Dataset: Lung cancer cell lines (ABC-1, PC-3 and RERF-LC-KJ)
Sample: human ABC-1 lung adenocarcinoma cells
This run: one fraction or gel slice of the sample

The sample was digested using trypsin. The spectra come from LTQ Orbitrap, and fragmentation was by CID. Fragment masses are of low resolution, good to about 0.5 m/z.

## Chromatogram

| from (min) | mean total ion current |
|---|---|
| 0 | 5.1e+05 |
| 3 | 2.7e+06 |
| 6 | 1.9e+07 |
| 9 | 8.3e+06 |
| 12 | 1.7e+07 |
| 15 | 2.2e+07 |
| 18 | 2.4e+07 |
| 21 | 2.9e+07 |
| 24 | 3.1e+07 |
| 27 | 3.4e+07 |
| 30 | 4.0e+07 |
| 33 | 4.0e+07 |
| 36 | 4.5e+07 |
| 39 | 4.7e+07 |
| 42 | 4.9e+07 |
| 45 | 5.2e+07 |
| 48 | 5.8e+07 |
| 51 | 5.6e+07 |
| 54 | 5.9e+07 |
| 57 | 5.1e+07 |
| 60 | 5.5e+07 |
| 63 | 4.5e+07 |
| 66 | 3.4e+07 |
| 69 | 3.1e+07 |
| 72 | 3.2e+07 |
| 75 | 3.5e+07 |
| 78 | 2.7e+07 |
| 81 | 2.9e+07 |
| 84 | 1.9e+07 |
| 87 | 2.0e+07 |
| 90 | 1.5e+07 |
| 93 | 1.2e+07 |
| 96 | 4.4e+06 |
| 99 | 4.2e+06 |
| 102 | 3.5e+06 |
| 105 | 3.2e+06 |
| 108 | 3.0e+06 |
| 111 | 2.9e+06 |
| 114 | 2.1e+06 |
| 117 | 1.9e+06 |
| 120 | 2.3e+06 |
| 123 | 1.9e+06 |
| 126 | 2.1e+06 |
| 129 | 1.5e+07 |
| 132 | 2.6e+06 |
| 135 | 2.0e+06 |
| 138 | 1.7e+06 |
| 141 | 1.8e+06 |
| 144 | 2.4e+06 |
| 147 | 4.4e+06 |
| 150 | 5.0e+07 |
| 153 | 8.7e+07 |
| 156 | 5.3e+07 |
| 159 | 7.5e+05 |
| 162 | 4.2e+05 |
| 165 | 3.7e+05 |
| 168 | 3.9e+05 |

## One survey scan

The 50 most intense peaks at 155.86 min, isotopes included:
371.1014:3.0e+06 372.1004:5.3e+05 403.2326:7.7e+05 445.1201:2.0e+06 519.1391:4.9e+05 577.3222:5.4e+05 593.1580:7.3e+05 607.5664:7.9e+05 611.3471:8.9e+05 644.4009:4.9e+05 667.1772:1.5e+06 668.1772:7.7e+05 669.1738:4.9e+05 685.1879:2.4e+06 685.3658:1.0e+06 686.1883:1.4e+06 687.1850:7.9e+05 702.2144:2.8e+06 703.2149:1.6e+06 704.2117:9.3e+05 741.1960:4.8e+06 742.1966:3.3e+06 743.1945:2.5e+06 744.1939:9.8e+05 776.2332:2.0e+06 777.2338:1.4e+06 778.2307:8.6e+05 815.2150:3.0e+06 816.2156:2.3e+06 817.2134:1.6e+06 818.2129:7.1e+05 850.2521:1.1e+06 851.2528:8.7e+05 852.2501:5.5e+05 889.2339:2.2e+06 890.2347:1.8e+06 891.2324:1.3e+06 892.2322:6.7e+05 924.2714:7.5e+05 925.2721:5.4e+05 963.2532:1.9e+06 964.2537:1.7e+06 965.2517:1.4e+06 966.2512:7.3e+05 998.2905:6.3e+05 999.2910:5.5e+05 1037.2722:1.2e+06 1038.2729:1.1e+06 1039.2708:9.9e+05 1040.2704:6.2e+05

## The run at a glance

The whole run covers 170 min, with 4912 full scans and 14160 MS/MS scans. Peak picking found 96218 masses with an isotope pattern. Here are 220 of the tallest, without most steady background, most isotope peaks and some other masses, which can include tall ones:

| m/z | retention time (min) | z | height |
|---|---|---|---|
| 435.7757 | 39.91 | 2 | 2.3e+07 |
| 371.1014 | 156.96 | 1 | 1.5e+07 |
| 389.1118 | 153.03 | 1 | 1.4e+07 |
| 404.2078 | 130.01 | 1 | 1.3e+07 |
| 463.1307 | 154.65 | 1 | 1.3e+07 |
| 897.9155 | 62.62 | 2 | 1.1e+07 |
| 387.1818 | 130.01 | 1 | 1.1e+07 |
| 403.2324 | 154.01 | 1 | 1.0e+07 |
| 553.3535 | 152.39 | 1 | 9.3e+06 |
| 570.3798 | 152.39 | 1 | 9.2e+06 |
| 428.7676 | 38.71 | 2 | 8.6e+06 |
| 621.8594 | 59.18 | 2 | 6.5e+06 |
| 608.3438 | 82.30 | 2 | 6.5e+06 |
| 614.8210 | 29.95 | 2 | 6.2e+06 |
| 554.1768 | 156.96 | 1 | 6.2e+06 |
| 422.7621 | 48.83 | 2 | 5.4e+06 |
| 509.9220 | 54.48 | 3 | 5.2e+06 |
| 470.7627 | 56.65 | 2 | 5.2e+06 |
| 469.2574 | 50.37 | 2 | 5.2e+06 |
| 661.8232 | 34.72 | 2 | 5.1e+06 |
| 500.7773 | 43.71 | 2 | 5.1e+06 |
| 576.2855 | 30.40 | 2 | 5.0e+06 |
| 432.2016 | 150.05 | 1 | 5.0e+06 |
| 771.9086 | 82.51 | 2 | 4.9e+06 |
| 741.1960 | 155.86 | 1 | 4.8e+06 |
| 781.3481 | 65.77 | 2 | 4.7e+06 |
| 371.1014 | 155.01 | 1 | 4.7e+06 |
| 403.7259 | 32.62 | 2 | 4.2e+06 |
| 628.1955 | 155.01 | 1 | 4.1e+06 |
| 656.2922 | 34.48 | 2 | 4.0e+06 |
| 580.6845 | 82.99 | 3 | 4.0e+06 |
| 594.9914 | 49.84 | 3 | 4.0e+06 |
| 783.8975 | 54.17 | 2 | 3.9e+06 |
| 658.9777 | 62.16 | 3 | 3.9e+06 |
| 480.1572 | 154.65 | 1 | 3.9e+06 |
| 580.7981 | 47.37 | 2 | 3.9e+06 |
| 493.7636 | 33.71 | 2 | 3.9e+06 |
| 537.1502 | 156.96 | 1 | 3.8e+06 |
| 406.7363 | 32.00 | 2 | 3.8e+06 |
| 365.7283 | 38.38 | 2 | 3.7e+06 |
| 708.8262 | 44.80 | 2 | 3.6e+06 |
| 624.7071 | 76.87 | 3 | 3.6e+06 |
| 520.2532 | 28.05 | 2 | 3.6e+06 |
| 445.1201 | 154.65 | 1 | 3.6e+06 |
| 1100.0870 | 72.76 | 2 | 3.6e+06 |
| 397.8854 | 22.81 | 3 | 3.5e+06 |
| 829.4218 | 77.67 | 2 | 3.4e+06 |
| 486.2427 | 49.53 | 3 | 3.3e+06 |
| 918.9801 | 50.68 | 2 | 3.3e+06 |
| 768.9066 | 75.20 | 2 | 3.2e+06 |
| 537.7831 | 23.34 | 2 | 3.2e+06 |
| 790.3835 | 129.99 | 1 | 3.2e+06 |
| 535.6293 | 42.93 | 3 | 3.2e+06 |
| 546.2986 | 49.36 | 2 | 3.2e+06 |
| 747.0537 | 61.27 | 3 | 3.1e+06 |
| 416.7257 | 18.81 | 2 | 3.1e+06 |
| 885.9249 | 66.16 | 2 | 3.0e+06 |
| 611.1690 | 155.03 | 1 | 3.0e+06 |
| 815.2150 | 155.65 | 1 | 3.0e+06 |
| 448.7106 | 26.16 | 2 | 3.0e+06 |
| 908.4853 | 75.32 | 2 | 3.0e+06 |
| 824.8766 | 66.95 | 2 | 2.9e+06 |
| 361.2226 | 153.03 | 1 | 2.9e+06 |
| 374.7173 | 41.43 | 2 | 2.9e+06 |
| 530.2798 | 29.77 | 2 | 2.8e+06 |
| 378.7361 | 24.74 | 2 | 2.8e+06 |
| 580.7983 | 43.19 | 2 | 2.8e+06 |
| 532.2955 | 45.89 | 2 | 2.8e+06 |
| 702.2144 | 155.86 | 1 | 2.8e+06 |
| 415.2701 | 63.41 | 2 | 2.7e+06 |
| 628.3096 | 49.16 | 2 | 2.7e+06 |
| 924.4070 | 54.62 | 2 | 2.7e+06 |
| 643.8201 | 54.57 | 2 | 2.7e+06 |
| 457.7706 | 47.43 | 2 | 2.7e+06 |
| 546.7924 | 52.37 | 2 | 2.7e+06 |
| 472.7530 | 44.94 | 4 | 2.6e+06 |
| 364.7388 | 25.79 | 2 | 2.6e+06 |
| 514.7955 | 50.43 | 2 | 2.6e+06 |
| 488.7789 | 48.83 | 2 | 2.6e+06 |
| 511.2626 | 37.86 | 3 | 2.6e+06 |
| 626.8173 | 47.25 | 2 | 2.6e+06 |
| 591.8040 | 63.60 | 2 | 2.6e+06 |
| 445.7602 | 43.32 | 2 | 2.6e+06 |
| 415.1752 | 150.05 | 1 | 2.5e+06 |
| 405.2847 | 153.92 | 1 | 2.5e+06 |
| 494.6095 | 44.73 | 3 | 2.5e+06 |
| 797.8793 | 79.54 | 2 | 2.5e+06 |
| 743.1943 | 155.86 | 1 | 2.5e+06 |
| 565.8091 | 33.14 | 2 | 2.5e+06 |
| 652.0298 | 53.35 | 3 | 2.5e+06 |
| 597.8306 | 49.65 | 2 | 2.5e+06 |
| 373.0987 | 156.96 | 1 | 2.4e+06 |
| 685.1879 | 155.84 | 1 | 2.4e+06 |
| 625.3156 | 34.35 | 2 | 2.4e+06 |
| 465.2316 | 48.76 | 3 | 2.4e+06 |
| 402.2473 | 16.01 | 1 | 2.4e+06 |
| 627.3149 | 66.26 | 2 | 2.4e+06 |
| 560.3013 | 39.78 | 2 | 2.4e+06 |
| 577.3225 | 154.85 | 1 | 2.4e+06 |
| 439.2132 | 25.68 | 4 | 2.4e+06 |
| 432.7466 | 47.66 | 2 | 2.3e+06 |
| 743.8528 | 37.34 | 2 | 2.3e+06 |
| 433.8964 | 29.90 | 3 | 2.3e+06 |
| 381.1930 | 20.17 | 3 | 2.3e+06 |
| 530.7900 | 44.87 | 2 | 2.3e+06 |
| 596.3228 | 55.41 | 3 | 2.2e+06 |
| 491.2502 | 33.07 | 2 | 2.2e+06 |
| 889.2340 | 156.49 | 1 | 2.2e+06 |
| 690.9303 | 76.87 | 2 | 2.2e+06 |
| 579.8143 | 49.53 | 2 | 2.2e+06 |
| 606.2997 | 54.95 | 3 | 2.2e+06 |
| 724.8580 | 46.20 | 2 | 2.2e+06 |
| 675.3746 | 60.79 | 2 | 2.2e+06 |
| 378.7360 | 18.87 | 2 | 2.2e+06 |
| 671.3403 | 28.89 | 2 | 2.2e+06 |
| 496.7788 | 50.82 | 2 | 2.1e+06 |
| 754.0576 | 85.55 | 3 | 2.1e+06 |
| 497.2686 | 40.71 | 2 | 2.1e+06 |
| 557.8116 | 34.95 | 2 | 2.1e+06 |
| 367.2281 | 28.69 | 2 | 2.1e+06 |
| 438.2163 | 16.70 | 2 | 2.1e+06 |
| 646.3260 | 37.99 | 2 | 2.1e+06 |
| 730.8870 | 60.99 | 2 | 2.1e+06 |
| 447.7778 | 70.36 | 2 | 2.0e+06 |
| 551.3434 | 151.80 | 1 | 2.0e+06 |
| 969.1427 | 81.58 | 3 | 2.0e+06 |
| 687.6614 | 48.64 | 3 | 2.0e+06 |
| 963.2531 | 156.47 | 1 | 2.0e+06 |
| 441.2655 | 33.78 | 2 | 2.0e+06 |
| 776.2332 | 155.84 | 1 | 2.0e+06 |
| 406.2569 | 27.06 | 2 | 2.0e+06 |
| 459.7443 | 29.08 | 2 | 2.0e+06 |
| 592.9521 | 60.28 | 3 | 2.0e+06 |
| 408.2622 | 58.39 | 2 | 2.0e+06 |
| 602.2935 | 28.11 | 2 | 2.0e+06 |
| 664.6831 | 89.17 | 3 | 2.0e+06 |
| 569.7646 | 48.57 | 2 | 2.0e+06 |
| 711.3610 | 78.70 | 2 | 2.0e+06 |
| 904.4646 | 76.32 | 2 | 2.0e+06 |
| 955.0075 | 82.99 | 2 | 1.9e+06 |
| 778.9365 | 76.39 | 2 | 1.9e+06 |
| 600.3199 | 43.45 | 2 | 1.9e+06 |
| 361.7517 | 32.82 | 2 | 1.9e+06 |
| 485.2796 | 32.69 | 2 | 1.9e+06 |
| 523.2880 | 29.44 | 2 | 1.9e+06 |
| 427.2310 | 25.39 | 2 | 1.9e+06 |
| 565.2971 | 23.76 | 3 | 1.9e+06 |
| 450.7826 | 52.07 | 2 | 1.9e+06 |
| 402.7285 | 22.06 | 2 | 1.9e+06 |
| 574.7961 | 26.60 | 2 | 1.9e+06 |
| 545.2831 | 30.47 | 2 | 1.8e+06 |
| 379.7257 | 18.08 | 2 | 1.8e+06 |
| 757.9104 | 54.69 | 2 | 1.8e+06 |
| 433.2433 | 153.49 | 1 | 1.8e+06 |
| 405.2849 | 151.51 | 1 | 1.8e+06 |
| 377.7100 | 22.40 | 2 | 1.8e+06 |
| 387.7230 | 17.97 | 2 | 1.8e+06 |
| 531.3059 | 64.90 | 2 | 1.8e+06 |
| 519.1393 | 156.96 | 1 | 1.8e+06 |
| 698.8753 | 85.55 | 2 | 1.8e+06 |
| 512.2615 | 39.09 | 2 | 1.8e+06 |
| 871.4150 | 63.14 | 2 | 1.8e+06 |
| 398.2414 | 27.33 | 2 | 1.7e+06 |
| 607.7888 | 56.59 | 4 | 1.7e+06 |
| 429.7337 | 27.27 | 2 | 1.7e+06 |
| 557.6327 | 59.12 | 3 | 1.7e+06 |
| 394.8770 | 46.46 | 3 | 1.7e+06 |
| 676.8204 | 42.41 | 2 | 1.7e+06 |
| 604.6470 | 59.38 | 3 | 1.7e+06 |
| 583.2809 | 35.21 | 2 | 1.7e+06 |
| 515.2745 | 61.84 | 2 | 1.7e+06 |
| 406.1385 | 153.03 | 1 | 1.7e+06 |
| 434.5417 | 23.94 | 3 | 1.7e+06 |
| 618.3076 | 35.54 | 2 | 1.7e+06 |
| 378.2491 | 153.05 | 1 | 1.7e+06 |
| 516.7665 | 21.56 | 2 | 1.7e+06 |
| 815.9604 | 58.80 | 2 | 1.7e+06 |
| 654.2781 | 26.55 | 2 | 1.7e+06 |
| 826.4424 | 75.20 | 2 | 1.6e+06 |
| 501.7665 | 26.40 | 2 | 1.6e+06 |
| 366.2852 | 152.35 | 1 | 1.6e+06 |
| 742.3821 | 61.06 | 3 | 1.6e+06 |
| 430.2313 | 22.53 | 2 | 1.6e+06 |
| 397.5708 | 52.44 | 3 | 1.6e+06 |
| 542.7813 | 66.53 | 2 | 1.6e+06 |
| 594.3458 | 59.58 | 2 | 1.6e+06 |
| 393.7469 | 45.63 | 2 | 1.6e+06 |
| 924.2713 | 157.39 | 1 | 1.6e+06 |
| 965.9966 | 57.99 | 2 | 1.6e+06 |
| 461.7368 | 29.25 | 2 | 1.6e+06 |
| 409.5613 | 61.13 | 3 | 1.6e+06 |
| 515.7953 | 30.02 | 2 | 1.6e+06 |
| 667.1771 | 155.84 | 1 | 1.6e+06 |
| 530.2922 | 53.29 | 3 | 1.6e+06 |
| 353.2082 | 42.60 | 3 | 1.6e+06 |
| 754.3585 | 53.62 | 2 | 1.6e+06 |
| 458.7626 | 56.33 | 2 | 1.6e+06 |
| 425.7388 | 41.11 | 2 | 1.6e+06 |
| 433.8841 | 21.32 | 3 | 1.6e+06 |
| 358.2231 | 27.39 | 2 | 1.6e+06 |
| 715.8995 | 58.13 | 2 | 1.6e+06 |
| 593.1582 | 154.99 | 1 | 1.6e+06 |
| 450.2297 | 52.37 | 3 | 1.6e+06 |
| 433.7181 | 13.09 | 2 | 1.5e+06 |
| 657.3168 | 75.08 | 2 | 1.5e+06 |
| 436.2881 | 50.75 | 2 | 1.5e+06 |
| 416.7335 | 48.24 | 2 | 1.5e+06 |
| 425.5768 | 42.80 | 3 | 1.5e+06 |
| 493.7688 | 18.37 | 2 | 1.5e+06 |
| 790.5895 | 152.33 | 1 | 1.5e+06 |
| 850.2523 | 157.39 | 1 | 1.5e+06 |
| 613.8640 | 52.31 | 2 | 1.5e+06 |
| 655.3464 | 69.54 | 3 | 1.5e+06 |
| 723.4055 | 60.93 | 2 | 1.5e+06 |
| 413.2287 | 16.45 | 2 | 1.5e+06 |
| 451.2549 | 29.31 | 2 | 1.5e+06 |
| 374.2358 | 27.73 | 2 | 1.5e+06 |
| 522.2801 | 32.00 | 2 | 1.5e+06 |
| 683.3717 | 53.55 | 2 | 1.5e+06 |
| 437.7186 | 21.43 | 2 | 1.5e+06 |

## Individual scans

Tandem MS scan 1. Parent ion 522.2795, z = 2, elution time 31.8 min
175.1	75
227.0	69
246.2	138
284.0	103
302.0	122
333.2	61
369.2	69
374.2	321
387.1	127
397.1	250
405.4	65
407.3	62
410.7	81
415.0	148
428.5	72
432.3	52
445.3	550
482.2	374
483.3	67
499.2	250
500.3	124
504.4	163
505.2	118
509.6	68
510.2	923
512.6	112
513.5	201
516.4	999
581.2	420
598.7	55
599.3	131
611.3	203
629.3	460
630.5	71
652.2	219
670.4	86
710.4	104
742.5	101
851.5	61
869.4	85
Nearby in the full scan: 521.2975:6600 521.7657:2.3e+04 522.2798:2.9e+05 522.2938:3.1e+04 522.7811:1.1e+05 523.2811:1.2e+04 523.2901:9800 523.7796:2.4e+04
Fragment assignments: 175.1 = y1, 246.2 = y2, 284.0 = b3-H2O, 302.0 = b3, 374.2 = y3, 387.1 = a4, 397.1 = b4-H2O, 445.3 = y4, 499.2 = y5-NH3, 510.2 = b5-H2O, 513.5 = parent-H2O(2+), 516.4 = y5, 599.3 = b6, 629.3 = y6, 630.5 = y6 M+1, 670.4 = b7, 742.5 = y7, 851.5 = b9-H2O, 869.4 = b9
Top candidate: EGDLIAAQAR
Probability: 0.99
Protein: Prelamin-A/C (LMNA, P02545)

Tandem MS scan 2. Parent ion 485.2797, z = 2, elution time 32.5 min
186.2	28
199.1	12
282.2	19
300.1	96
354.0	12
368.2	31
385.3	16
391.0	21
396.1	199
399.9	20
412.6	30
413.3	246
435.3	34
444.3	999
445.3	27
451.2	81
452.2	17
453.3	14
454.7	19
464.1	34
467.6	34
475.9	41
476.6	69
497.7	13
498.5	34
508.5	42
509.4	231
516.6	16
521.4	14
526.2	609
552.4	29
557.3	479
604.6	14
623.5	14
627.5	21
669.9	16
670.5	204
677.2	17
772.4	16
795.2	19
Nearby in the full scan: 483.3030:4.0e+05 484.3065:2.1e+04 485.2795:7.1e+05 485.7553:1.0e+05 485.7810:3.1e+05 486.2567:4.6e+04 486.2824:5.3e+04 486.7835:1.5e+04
Fragment assignments: 300.1 = b4, 396.1 = b5-NH3, 413.3 = b5, 444.3 = y4, 445.3 = y4 M+1, 498.5 = a6, 509.4 = b6-NH3, 526.2 = b6, 557.3 = y5, 670.5 = y6
Top candidate: GGGQIIPTAR
Probability: 0.99
Protein: Elongation factor 2 (EEF2, P13639) (or a close relative)

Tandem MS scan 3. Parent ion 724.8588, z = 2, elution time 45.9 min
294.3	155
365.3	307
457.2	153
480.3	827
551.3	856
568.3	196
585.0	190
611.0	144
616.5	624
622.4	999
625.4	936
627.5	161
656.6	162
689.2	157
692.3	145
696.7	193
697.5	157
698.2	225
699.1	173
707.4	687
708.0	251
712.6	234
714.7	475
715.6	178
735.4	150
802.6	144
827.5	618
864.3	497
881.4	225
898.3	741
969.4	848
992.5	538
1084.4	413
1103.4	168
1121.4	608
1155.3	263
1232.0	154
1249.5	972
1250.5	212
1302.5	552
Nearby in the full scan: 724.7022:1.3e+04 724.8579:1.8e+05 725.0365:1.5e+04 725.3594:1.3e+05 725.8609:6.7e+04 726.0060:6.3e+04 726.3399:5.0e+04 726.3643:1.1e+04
Fragment assignments: 294.3 = y2, 365.3 = y3, 457.2 = b4, 480.3 = y4, 551.3 = y5, 568.3 = b5-NH3, 585.0 = b5, 622.4 = y6, 625.4 = y11(2+), 689.2 = y12(2+), 735.4 = y7, 827.5 = b7, 864.3 = y8, 881.4 = b8-NH3, 898.3 = b8, 969.4 = b9, 992.5 = y9, 1084.4 = b10, 1103.4 = y10-H2O, 1121.4 = y10, 1155.3 = b11, 1249.5 = y11, 1250.5 = y11 M+1, 1302.5 = b12
Top candidate: AQQEQELAADAFK
Probability: 0.99
Protein: Glucosidase 2 subunit beta (PRKCSH, P14314)

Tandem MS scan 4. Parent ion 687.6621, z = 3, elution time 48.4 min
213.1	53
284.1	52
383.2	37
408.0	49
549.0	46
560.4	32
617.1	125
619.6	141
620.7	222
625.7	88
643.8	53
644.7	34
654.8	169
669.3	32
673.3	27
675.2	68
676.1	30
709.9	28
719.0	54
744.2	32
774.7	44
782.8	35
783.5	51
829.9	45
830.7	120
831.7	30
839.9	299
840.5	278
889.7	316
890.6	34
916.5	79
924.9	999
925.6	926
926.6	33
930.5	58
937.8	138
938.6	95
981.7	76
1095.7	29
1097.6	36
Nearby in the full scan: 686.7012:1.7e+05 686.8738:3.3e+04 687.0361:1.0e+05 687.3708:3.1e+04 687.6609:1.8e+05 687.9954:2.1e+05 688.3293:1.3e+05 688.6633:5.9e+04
Fragment assignments: 213.1 = b2, 284.1 = b3, 383.2 = b4, 617.1 = y15(3+), 719.0 = y11(2+), 782.8 = y12(2+), 830.7 = y13-H2O(2+), 839.9 = y13(2+), 889.7 = y14(2+), 924.9 = y15(2+)
Top candidate: VLAVNQENEHLMEDYEK
Probability: 0.90
Protein: Alpha-actinin-4 (ACTN4, O43707)

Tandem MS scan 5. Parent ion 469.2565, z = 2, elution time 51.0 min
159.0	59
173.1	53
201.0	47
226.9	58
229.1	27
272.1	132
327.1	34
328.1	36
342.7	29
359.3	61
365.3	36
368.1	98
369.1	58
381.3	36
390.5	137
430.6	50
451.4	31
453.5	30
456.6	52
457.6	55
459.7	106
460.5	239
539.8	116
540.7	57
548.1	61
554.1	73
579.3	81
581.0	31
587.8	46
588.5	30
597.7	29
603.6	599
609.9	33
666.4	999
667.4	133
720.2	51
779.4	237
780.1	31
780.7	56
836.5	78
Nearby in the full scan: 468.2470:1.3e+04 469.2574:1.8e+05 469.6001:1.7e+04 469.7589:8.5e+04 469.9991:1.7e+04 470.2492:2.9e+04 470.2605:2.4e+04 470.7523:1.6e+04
Fragment assignments: 159.0 = b2, 272.1 = b3, 359.3 = b4, 365.3 = y3, 390.5 = y7(2+), 460.5 = parent-H2O(2+), 579.3 = y5, 666.4 = y6, 667.4 = y6 M+1, 720.2 = b7, 779.4 = y7, 836.5 = y8
Top candidate: TGISDVFAK
Probability: 0.99
Protein: Nucleolin (NCL, P19338)

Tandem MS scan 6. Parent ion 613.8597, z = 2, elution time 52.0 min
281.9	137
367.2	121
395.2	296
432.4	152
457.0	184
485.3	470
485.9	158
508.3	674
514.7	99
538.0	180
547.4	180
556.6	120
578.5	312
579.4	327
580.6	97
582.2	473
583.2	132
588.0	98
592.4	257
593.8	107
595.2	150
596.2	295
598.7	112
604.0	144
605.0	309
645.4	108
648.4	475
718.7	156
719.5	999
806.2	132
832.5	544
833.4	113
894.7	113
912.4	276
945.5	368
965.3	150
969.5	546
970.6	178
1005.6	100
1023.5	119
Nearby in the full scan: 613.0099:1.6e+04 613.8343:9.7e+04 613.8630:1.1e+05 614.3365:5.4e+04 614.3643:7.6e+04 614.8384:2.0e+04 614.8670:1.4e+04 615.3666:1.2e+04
Fragment assignments: 367.2 = a4, 395.2 = b4, 432.4 = y4, 508.3 = b5, 547.4 = y5, 578.5 = y11(2+), 579.4 = b6, 605.0 = parent-H2O(2+), 648.4 = y6, 719.5 = y7, 832.5 = y8, 833.4 = y8 M+1, 894.7 = b9, 945.5 = y9
Top candidate: APILIATDVASR
Probability: 0.99
Protein: Probable ATP-dependent RNA helicase DDX17 (DDX17, Q92841) (or a close relative)

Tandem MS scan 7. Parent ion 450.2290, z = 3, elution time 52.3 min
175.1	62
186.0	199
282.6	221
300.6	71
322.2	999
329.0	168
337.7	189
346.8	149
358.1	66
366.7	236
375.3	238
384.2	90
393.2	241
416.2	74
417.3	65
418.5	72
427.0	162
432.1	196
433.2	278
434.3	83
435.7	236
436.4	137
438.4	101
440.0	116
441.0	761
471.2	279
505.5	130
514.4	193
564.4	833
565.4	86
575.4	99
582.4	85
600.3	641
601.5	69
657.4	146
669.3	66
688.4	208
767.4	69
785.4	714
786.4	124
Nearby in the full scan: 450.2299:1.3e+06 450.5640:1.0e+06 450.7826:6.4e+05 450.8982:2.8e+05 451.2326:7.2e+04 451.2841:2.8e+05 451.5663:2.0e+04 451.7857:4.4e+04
Fragment assignments: 175.1 = y1, 300.6 = b5(2+), 322.2 = y2, 346.8 = y5(2+), 375.3 = y6(2+), 384.2 = b7-H2O(2+), 393.2 = b7(2+), 440.0 = y7(2+), 441.0 = b8-H2O(2+), 471.2 = b4, 505.5 = b9-H2O(2+), 514.4 = b9(2+), 564.4 = y4, 565.4 = y4 M+1, 600.3 = b5, 601.5 = b5 M+1, 657.4 = b6, 767.4 = b7-H2O, 785.4 = b7, 786.4 = b7 M+1
Top candidate: HFSVEGQLEFR
Probability: 0.99
Protein: Heat shock protein HSP 90-beta (HSP90AB1, P08238) (or a close relative)

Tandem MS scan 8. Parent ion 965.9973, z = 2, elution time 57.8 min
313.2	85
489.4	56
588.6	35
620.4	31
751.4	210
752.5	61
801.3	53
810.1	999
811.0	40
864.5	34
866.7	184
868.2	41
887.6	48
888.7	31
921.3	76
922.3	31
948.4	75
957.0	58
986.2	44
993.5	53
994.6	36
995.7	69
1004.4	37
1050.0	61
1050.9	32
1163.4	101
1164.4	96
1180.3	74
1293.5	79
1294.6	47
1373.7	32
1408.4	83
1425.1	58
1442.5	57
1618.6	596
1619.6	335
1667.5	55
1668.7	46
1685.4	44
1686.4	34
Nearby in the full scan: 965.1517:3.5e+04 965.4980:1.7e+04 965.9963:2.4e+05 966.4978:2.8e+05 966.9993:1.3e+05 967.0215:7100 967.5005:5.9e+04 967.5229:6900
Fragment assignments: 313.2 = b3, 751.4 = y6, 752.5 = y6 M+1, 810.1 = y14(2+), 866.7 = y15(2+), 921.3 = y8, 922.3 = y8 M+1, 957.0 = parent-H2O(2+), 1163.4 = b11-NH3, 1180.3 = b11, 1293.5 = y11, 1294.6 = y11 M+1, 1408.4 = y12, 1442.5 = b13, 1618.6 = y14, 1619.6 = y14 M+1, 1667.5 = b15-H2O
Top candidate: QAIPLDENEGIYVQDVK
Probability: 0.99
Protein: Major vault protein (MVP, Q14764)

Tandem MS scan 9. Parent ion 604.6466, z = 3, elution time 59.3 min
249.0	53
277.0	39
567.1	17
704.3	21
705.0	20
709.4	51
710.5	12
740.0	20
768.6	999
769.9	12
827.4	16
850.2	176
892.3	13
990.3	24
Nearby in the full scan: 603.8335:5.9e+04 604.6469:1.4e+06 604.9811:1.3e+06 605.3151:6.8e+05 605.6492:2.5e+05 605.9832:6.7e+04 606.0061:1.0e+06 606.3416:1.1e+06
Fragment assignments: 249.0 = a2, 277.0 = b2, 704.3 = y12(2+), 709.4 = y6, 710.5 = y6 M+1, 768.6 = y14(2+), 850.2 = y15(2+), 990.3 = b9
Top candidate: IYGADDIELLPEAQHK
Probability: 0.90
Protein: C-1-tetrahydrofolate synthase, cytoplasmic (MTHFD1, P11586)

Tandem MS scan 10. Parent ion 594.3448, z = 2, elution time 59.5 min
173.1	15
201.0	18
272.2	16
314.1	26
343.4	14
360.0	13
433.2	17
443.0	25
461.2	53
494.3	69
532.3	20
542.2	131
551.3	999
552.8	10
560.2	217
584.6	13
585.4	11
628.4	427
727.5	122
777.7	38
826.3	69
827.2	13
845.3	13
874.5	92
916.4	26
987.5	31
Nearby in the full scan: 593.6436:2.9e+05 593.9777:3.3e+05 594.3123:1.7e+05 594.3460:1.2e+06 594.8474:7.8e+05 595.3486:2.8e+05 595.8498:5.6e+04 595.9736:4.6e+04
Fragment assignments: 173.1 = a2, 201.0 = b2, 272.2 = y2, 314.1 = b3, 443.0 = b4-H2O, 461.2 = b4, 494.3 = y9(2+), 532.3 = a5, 542.2 = b5-H2O, 560.2 = b5, 628.4 = y6, 727.5 = y7, 874.5 = y8, 916.4 = b9, 987.5 = y9
Top candidate: SILFVPTSAPR
Probability: 0.99
Protein: Endoplasmin (HSP90B1, P14625)

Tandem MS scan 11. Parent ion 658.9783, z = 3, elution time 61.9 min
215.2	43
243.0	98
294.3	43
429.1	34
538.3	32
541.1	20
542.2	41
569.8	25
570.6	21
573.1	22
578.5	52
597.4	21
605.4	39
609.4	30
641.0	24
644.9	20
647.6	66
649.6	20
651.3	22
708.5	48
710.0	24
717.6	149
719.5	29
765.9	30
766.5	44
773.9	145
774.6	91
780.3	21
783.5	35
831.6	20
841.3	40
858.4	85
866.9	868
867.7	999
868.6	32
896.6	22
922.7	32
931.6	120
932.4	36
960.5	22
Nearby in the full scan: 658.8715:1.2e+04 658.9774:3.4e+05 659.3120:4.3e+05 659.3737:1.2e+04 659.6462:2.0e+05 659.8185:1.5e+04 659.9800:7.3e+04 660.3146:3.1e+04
Fragment assignments: 243.0 = b2, 294.3 = y2, 429.1 = b3, 538.3 = y4, 542.2 = b4, 569.8 = b9(2+), 605.4 = b10(2+), 609.4 = y10(2+), 651.3 = y5, 717.6 = y12(2+), 719.5 = b12(2+), 773.9 = y13(2+), 841.3 = b14(2+), 866.9 = y14(2+), 931.6 = y15(2+)
Top candidate: IEWLESHQDADIEDFK
Probability: 0.99
Protein: Endoplasmic reticulum chaperone BiP (HSPA5, P11021)

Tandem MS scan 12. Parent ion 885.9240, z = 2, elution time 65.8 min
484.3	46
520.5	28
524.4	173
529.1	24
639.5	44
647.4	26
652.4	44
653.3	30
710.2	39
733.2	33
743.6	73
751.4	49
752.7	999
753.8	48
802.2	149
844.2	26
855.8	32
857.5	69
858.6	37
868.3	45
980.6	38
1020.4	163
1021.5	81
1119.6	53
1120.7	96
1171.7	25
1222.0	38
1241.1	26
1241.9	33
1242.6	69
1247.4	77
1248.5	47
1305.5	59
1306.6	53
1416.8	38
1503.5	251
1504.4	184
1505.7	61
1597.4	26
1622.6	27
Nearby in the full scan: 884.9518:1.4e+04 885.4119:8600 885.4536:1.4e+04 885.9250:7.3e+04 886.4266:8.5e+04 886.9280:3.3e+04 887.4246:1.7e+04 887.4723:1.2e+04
Fragment assignments: 524.4 = y4, 639.5 = y5, 652.4 = b7, 710.2 = y6, 751.4 = b8, 752.7 = y13(2+), 802.2 = y14(2+), 857.5 = y7, 858.6 = y7 M+1, 1020.4 = y8, 1021.5 = y8 M+1, 1119.6 = y9, 1247.4 = b12, 1305.5 = y11, 1503.5 = y13, 1504.4 = y13 M+1
Top candidate: APVPTGEVYFADSFDR
Probability: 0.99
Protein: Calnexin (CANX, P27824)

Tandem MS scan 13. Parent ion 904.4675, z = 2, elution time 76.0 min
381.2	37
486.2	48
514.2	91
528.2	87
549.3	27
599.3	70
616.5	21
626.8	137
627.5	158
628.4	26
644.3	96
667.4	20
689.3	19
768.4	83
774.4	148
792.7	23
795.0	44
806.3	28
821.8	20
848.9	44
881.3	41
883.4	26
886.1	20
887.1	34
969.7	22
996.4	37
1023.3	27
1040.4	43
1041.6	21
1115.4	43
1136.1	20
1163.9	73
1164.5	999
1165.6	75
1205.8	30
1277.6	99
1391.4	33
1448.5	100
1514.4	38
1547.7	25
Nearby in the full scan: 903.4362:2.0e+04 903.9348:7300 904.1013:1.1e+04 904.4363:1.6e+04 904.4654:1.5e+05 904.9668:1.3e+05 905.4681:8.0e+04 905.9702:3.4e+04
Fragment assignments: 514.2 = b5-NH3, 644.3 = b6, 768.4 = y6, 774.4 = y14(2+), 881.3 = y7, 996.4 = y8, 1040.4 = b10, 1041.6 = b10 M+1, 1164.5 = y10, 1165.6 = y10 M+1, 1277.6 = y11, 1391.4 = y12, 1448.5 = y13, 1547.7 = y14
Top candidate: LFVGNLPADITEDEFK
Probability: 0.99
Protein: Splicing factor, proline- and glutamine-rich (SFPQ, P23246)

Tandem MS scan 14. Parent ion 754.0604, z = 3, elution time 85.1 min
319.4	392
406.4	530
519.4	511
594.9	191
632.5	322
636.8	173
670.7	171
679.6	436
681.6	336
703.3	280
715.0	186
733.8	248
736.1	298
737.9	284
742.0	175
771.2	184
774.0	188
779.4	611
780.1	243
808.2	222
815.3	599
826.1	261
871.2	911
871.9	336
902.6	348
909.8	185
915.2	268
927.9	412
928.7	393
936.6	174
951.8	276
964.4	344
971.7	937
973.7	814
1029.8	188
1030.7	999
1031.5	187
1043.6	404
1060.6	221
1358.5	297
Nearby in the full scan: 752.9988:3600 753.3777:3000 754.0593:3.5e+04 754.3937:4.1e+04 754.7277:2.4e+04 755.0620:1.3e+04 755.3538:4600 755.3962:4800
Fragment assignments: 319.4 = y3, 406.4 = y4, 519.4 = y5, 594.9 = b12(2+), 632.5 = y6, 679.6 = b14(2+), 703.3 = y7, 779.4 = b16(2+), 815.3 = b17(2+), 871.9 = b18(2+), 902.6 = y9, 927.9 = b19(2+), 971.7 = b20(2+), 973.7 = y20(2+), 1030.7 = y21(2+), 1043.6 = b10-NH3, 1060.6 = b10
Top candidate: SINPDEAVAYGAAVQAAILSGDK
Probability: 0.99
Protein: Heat shock cognate 71 kDa protein (HSPA8, P11142)

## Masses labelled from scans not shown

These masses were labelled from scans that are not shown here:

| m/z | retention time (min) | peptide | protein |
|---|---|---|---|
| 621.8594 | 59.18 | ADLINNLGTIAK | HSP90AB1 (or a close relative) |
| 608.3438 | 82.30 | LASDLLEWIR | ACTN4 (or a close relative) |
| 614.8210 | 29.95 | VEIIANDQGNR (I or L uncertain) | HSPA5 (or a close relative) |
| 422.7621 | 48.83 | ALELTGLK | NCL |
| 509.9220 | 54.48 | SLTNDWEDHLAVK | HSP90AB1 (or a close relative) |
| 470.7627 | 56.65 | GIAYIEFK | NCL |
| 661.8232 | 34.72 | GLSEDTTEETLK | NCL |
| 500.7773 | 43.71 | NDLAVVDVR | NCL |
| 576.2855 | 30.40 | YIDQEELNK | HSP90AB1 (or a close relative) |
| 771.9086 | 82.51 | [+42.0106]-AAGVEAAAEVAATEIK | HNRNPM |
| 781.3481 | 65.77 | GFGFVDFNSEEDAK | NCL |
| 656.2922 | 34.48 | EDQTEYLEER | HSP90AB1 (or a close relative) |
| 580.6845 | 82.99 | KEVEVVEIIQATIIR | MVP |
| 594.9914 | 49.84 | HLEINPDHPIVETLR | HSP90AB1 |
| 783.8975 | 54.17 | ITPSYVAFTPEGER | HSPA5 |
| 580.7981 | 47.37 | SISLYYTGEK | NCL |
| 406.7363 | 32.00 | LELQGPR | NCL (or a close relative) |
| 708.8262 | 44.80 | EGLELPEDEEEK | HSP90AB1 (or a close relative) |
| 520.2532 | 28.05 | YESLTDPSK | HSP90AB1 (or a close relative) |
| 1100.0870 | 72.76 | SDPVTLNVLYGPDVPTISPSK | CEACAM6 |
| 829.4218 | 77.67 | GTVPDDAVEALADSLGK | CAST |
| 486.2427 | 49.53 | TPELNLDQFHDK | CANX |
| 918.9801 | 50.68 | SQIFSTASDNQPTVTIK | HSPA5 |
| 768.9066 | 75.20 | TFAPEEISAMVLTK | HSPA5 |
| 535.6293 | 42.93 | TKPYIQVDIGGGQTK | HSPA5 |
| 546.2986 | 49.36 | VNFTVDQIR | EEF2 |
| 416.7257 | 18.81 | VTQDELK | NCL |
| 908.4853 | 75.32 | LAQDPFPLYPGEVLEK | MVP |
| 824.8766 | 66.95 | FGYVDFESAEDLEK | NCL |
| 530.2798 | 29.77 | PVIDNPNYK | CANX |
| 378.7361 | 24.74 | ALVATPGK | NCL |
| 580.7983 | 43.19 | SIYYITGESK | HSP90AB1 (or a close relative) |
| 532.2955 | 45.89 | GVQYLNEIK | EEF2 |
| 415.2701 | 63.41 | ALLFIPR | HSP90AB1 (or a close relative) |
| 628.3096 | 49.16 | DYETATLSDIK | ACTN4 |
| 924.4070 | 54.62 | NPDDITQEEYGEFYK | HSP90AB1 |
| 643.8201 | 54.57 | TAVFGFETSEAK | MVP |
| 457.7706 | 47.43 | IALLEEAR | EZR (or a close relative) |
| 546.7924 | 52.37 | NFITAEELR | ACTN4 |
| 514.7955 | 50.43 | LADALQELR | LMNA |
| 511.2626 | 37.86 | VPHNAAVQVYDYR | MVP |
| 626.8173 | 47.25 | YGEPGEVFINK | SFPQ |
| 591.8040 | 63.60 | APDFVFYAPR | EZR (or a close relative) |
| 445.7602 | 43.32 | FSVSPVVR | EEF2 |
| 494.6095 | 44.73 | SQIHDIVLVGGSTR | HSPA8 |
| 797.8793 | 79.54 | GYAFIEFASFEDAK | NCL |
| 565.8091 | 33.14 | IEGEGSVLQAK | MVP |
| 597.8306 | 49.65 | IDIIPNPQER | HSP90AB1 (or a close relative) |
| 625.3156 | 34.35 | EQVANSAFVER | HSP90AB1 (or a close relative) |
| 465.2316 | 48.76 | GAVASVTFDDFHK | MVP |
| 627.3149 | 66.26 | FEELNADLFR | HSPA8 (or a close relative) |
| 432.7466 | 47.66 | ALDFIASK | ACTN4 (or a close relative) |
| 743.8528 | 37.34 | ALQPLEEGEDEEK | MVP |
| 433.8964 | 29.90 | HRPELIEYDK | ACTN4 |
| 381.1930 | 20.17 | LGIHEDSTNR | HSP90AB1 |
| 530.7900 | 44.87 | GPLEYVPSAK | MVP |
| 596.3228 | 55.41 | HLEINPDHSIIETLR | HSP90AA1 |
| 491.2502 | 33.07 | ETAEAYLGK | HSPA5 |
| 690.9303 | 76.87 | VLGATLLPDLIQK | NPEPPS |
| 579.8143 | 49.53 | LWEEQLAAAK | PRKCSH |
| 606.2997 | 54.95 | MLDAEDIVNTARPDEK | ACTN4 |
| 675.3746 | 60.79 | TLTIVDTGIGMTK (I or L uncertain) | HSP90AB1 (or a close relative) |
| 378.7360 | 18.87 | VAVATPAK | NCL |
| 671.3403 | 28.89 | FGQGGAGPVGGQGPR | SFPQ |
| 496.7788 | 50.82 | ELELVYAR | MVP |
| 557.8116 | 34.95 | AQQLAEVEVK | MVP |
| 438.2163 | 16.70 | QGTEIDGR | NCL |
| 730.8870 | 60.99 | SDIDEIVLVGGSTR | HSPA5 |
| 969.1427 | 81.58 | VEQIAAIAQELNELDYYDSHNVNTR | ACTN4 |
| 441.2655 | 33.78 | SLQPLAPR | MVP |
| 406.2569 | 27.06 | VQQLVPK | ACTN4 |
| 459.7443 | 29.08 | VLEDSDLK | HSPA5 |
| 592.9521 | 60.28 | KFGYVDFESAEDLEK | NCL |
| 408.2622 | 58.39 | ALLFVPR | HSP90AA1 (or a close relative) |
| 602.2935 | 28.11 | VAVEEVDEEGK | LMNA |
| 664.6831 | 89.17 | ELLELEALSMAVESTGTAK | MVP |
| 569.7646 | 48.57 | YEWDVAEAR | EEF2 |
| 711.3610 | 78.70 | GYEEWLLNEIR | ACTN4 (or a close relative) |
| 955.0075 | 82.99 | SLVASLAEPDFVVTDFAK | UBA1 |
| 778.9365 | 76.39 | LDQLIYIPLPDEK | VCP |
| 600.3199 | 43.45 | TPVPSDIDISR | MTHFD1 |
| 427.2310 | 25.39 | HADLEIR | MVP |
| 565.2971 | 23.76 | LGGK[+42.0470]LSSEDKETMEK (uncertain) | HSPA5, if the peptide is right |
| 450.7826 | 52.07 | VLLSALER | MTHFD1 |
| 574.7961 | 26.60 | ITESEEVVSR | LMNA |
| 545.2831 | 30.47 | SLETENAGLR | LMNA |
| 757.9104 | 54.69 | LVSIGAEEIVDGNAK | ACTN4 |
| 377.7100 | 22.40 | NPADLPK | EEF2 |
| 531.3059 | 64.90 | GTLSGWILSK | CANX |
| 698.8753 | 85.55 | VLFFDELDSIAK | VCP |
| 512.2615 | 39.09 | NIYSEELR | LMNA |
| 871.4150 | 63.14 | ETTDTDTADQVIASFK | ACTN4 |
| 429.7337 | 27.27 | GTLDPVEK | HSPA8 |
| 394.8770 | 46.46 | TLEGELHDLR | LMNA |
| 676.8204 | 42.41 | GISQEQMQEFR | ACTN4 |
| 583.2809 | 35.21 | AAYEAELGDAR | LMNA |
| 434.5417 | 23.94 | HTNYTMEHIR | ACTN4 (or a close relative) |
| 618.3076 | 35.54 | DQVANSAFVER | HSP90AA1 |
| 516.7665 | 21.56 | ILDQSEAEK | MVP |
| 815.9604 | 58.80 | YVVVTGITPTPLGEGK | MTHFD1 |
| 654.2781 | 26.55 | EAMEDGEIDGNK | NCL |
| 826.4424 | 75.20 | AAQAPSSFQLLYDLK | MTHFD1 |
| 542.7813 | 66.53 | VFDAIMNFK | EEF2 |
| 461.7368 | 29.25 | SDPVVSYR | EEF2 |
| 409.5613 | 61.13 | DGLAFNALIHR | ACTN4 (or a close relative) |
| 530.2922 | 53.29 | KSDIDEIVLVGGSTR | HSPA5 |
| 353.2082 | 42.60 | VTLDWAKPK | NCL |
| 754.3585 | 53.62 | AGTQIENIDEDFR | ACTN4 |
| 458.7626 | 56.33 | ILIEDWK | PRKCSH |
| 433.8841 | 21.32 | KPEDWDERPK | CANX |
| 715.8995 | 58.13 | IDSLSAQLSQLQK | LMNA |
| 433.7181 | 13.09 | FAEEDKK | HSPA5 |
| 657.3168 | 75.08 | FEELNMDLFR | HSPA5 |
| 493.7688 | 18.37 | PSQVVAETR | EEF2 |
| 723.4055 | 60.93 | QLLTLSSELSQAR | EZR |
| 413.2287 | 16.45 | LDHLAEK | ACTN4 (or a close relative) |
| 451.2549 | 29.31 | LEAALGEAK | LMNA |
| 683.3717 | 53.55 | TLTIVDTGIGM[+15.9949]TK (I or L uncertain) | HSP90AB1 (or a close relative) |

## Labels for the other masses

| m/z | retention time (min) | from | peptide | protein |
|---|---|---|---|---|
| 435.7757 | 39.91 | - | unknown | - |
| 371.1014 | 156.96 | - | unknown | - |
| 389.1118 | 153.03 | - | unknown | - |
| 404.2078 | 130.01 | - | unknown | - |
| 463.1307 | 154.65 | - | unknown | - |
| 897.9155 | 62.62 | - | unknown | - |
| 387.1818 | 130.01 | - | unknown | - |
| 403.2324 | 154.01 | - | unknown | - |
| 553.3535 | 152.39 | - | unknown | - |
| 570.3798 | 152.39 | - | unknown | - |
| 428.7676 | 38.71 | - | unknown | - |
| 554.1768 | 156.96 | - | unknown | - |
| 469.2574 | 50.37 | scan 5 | TGISDVFAK | NCL |
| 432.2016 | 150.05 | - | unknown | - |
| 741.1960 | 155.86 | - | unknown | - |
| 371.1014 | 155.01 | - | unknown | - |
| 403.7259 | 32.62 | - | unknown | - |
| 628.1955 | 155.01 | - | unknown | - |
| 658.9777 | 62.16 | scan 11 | IEWLESHQDADIEDFK | HSPA5 |
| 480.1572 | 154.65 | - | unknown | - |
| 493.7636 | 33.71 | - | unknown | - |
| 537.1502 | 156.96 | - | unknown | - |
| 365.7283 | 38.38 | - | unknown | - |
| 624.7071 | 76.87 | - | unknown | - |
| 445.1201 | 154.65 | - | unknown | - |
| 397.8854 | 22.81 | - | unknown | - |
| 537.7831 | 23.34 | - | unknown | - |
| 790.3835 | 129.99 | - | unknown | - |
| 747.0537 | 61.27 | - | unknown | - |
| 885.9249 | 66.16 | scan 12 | APVPTGEVYFADSFDR | CANX |
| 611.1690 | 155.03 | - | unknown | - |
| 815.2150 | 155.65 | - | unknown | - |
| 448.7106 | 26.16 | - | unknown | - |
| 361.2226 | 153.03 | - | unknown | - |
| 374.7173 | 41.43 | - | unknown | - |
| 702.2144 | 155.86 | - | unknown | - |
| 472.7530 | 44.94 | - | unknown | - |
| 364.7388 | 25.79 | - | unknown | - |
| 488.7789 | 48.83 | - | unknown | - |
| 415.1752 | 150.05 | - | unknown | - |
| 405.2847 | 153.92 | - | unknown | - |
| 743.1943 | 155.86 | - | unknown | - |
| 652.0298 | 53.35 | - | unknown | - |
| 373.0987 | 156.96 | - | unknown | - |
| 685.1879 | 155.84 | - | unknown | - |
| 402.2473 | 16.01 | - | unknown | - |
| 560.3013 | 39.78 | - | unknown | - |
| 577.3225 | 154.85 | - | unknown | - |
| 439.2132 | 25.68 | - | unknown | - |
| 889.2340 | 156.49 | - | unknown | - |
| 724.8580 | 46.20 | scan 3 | AQQEQELAADAFK | PRKCSH |
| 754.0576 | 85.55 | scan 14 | SINPDEAVAYGAAVQAAILSGDK | HSPA8 |
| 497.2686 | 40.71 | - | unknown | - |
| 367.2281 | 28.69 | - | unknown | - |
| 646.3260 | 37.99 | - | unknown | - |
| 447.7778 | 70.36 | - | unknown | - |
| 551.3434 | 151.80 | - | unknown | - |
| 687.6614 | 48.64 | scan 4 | VLAVNQENEHLMEDYEK | ACTN4 |
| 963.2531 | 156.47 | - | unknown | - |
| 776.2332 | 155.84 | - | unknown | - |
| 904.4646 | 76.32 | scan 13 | LFVGNLPADITEDEFK | SFPQ |
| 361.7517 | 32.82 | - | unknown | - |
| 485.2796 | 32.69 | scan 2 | GGGQIIPTAR | EEF2 (or a close relative) |
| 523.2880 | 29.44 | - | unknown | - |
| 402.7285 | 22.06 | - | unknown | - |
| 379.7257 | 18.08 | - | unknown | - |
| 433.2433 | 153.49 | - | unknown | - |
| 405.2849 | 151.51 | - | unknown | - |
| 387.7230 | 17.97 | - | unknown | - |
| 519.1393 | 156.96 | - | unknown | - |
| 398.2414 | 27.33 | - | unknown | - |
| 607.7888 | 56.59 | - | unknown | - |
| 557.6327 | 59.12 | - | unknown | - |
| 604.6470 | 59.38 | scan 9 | IYGADDIELLPEAQHK | MTHFD1 |
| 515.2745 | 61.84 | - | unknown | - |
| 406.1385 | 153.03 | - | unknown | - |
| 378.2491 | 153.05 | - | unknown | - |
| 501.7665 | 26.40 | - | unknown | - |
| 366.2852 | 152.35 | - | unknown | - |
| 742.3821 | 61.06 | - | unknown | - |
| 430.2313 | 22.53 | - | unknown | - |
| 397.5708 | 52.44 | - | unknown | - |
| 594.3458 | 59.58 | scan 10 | SILFVPTSAPR | HSP90B1 |
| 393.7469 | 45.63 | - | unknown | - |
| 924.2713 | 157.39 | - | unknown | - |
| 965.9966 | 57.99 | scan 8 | QAIPLDENEGIYVQDVK | MVP |
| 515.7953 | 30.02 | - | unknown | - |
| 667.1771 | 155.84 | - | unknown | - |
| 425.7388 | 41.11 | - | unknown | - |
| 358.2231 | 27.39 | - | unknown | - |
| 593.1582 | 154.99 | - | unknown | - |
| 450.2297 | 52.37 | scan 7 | HFSVEGQLEFR | HSP90AB1 (or a close relative) |
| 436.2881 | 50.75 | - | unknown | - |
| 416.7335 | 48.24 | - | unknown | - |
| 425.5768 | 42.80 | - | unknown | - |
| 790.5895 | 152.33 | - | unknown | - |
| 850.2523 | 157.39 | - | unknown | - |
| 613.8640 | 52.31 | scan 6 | APILIATDVASR | DDX17 (or a close relative) |
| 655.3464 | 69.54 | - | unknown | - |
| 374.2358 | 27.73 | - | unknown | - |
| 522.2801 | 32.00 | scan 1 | EGDLIAAQAR | LMNA |
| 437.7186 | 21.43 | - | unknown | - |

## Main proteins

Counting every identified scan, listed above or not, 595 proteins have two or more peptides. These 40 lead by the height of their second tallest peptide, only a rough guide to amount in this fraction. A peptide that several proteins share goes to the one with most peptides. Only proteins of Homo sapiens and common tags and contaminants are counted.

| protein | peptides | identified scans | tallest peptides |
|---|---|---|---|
| Endoplasmic reticulum chaperone BiP (HSPA5, P11021) | 38 | 95 | 6.2e+06 6.1e+06 5.1e+06 |
| Nucleolin (NCL, P19338) | 29 | 65 | 6.7e+06 6.1e+06 5.4e+06 |
| Heat shock protein HSP 90-beta (HSP90AB1, P08238) | 39 | 80 | 6.5e+06 5.6e+06 5.2e+06 |
| Alpha-actinin-4 (ACTN4, O43707) | 60 | 123 | 6.5e+06 5.0e+06 3.2e+06 |
| Elongation factor 2 (EEF2, P13639) | 44 | 77 | 3.5e+06 3.2e+06 2.8e+06 |
| Major vault protein (MVP, Q14764) | 50 | 101 | 4.0e+06 3.0e+06 2.7e+06 |
| Calnexin (CANX, P27824) | 32 | 55 | 3.3e+06 3.0e+06 2.8e+06 |
| Trypsin (P00761, Sus scrofa), a common contaminant | 5 | 16 | 1.1e+07 2.9e+06 6.4e+05 |
| Heat shock cognate 71 kDa protein (HSPA8, P11142) | 26 | 59 | 3.7e+06 2.7e+06 2.5e+06 |
| Ezrin (EZR, P15311) | 27 | 54 | 3.5e+06 2.7e+06 2.6e+06 |
| Splicing factor, proline- and glutamine-rich (SFPQ, P23246) | 25 | 65 | 2.6e+06 2.2e+06 2.2e+06 |
| Glucosidase 2 subunit beta (PRKCSH, P14314) | 16 | 24 | 2.2e+06 2.2e+06 1.6e+06 |
| Elongation factor 1-alpha 1 (EEF1A1, P68104) (or a close relative) | 11 | 15 | 2.1e+06 2.1e+06 1.4e+06 |
| Prelamin-A/C (LMNA, P02545) | 41 | 62 | 2.6e+06 2.0e+06 1.9e+06 |
| Heat shock protein HSP 90-alpha (HSP90AA1, P07900) | 18 | 37 | 2.2e+06 2.0e+06 1.7e+06 |
| C-1-tetrahydrofolate synthase, cytoplasmic (MTHFD1, P11586) | 45 | 72 | 2.2e+06 1.9e+06 1.9e+06 |
| Transitional endoplasmic reticulum ATPase (VCP, P55072) | 40 | 69 | 2.5e+06 1.9e+06 1.8e+06 |
| Endoplasmin (HSP90B1, P14625) | 41 | 55 | 5.9e+06 1.6e+06 1.5e+06 |
| Calpastatin (CAST, P20810) | 34 | 57 | 3.4e+06 1.4e+06 1.1e+06 |
| Actin, cytoplasmic 2 (ACTG1, P63261) | 13 | 24 | 2.5e+06 1.3e+06 1.2e+06 |
| Heterogeneous nuclear ribonucleoprotein M (HNRNPM, P52272) | 38 | 74 | 4.9e+06 1.2e+06 8.8e+05 |
| Vinculin (VCL, P18206) | 46 | 69 | 1.3e+06 1.2e+06 9.6e+05 |
| Protein disulfide-isomerase A4 (PDIA4, P13667) | 29 | 46 | 1.2e+06 1.2e+06 1.1e+06 |
| Ubiquitin-like modifier-activating enzyme 1 (UBA1, P22314) | 36 | 56 | 1.9e+06 1.1e+06 9.5e+05 |
| Src substrate cortactin (CTTN, Q14247) | 24 | 31 | 1.1e+06 1.1e+06 1.0e+06 |
| Puromycin-sensitive aminopeptidase (NPEPPS, P55786) | 36 | 46 | 2.2e+06 1.0e+06 1.0e+06 |
| Heat shock 70 kDa protein 1A (HSPA1A, P0DMV8) | 20 | 30 | 1.1e+06 1.0e+06 9.2e+05 |
| Caprin-1 (CAPRIN1, Q14444) | 11 | 17 | 1.1e+06 9.9e+05 7.0e+05 |
| Pyruvate kinase PKM (PKM, P14618) | 31 | 44 | 1.1e+06 9.6e+05 8.4e+05 |
| Neutral alpha-glucosidase AB (GANAB, Q14697) | 36 | 44 | 1.0e+06 9.5e+05 8.2e+05 |
| Keratin, type II cytoskeletal 7 (KRT7, P08729) | 22 | 28 | 1.3e+06 9.4e+05 9.1e+05 |
| CD166 antigen (ALCAM, Q13740) | 15 | 21 | 1.1e+06 9.3e+05 8.5e+05 |
| Transcription intermediary factor 1-beta (TRIM28, Q13263) | 27 | 43 | 1.0e+06 9.1e+05 6.1e+05 |
| Alpha-actinin-1 (ACTN1, P12814) | 28 | 47 | 1.1e+06 8.9e+05 8.4e+05 |
| Stress-70 protein, mitochondrial (HSPA9, P38646) | 26 | 40 | 1.6e+06 8.6e+05 8.2e+05 |
| Septin-9 (SEPTIN9, Q9UHD8) | 27 | 38 | 1.2e+06 8.4e+05 6.8e+05 |
| Interleukin enhancer-binding factor 3 (ILF3, Q12906) | 27 | 37 | 1.0e+06 8.4e+05 7.0e+05 |
| Importin subunit beta-1 (KPNB1, Q14974) | 26 | 45 | 1.6e+06 7.6e+05 7.6e+05 |
| X-ray repair cross-complementing protein 6 (XRCC6, P12956) | 22 | 34 | 1.1e+06 7.6e+05 6.9e+05 |
| Catenin alpha-1 (CTNNA1, P35221) | 34 | 50 | 9.9e+05 7.5e+05 7.1e+05 |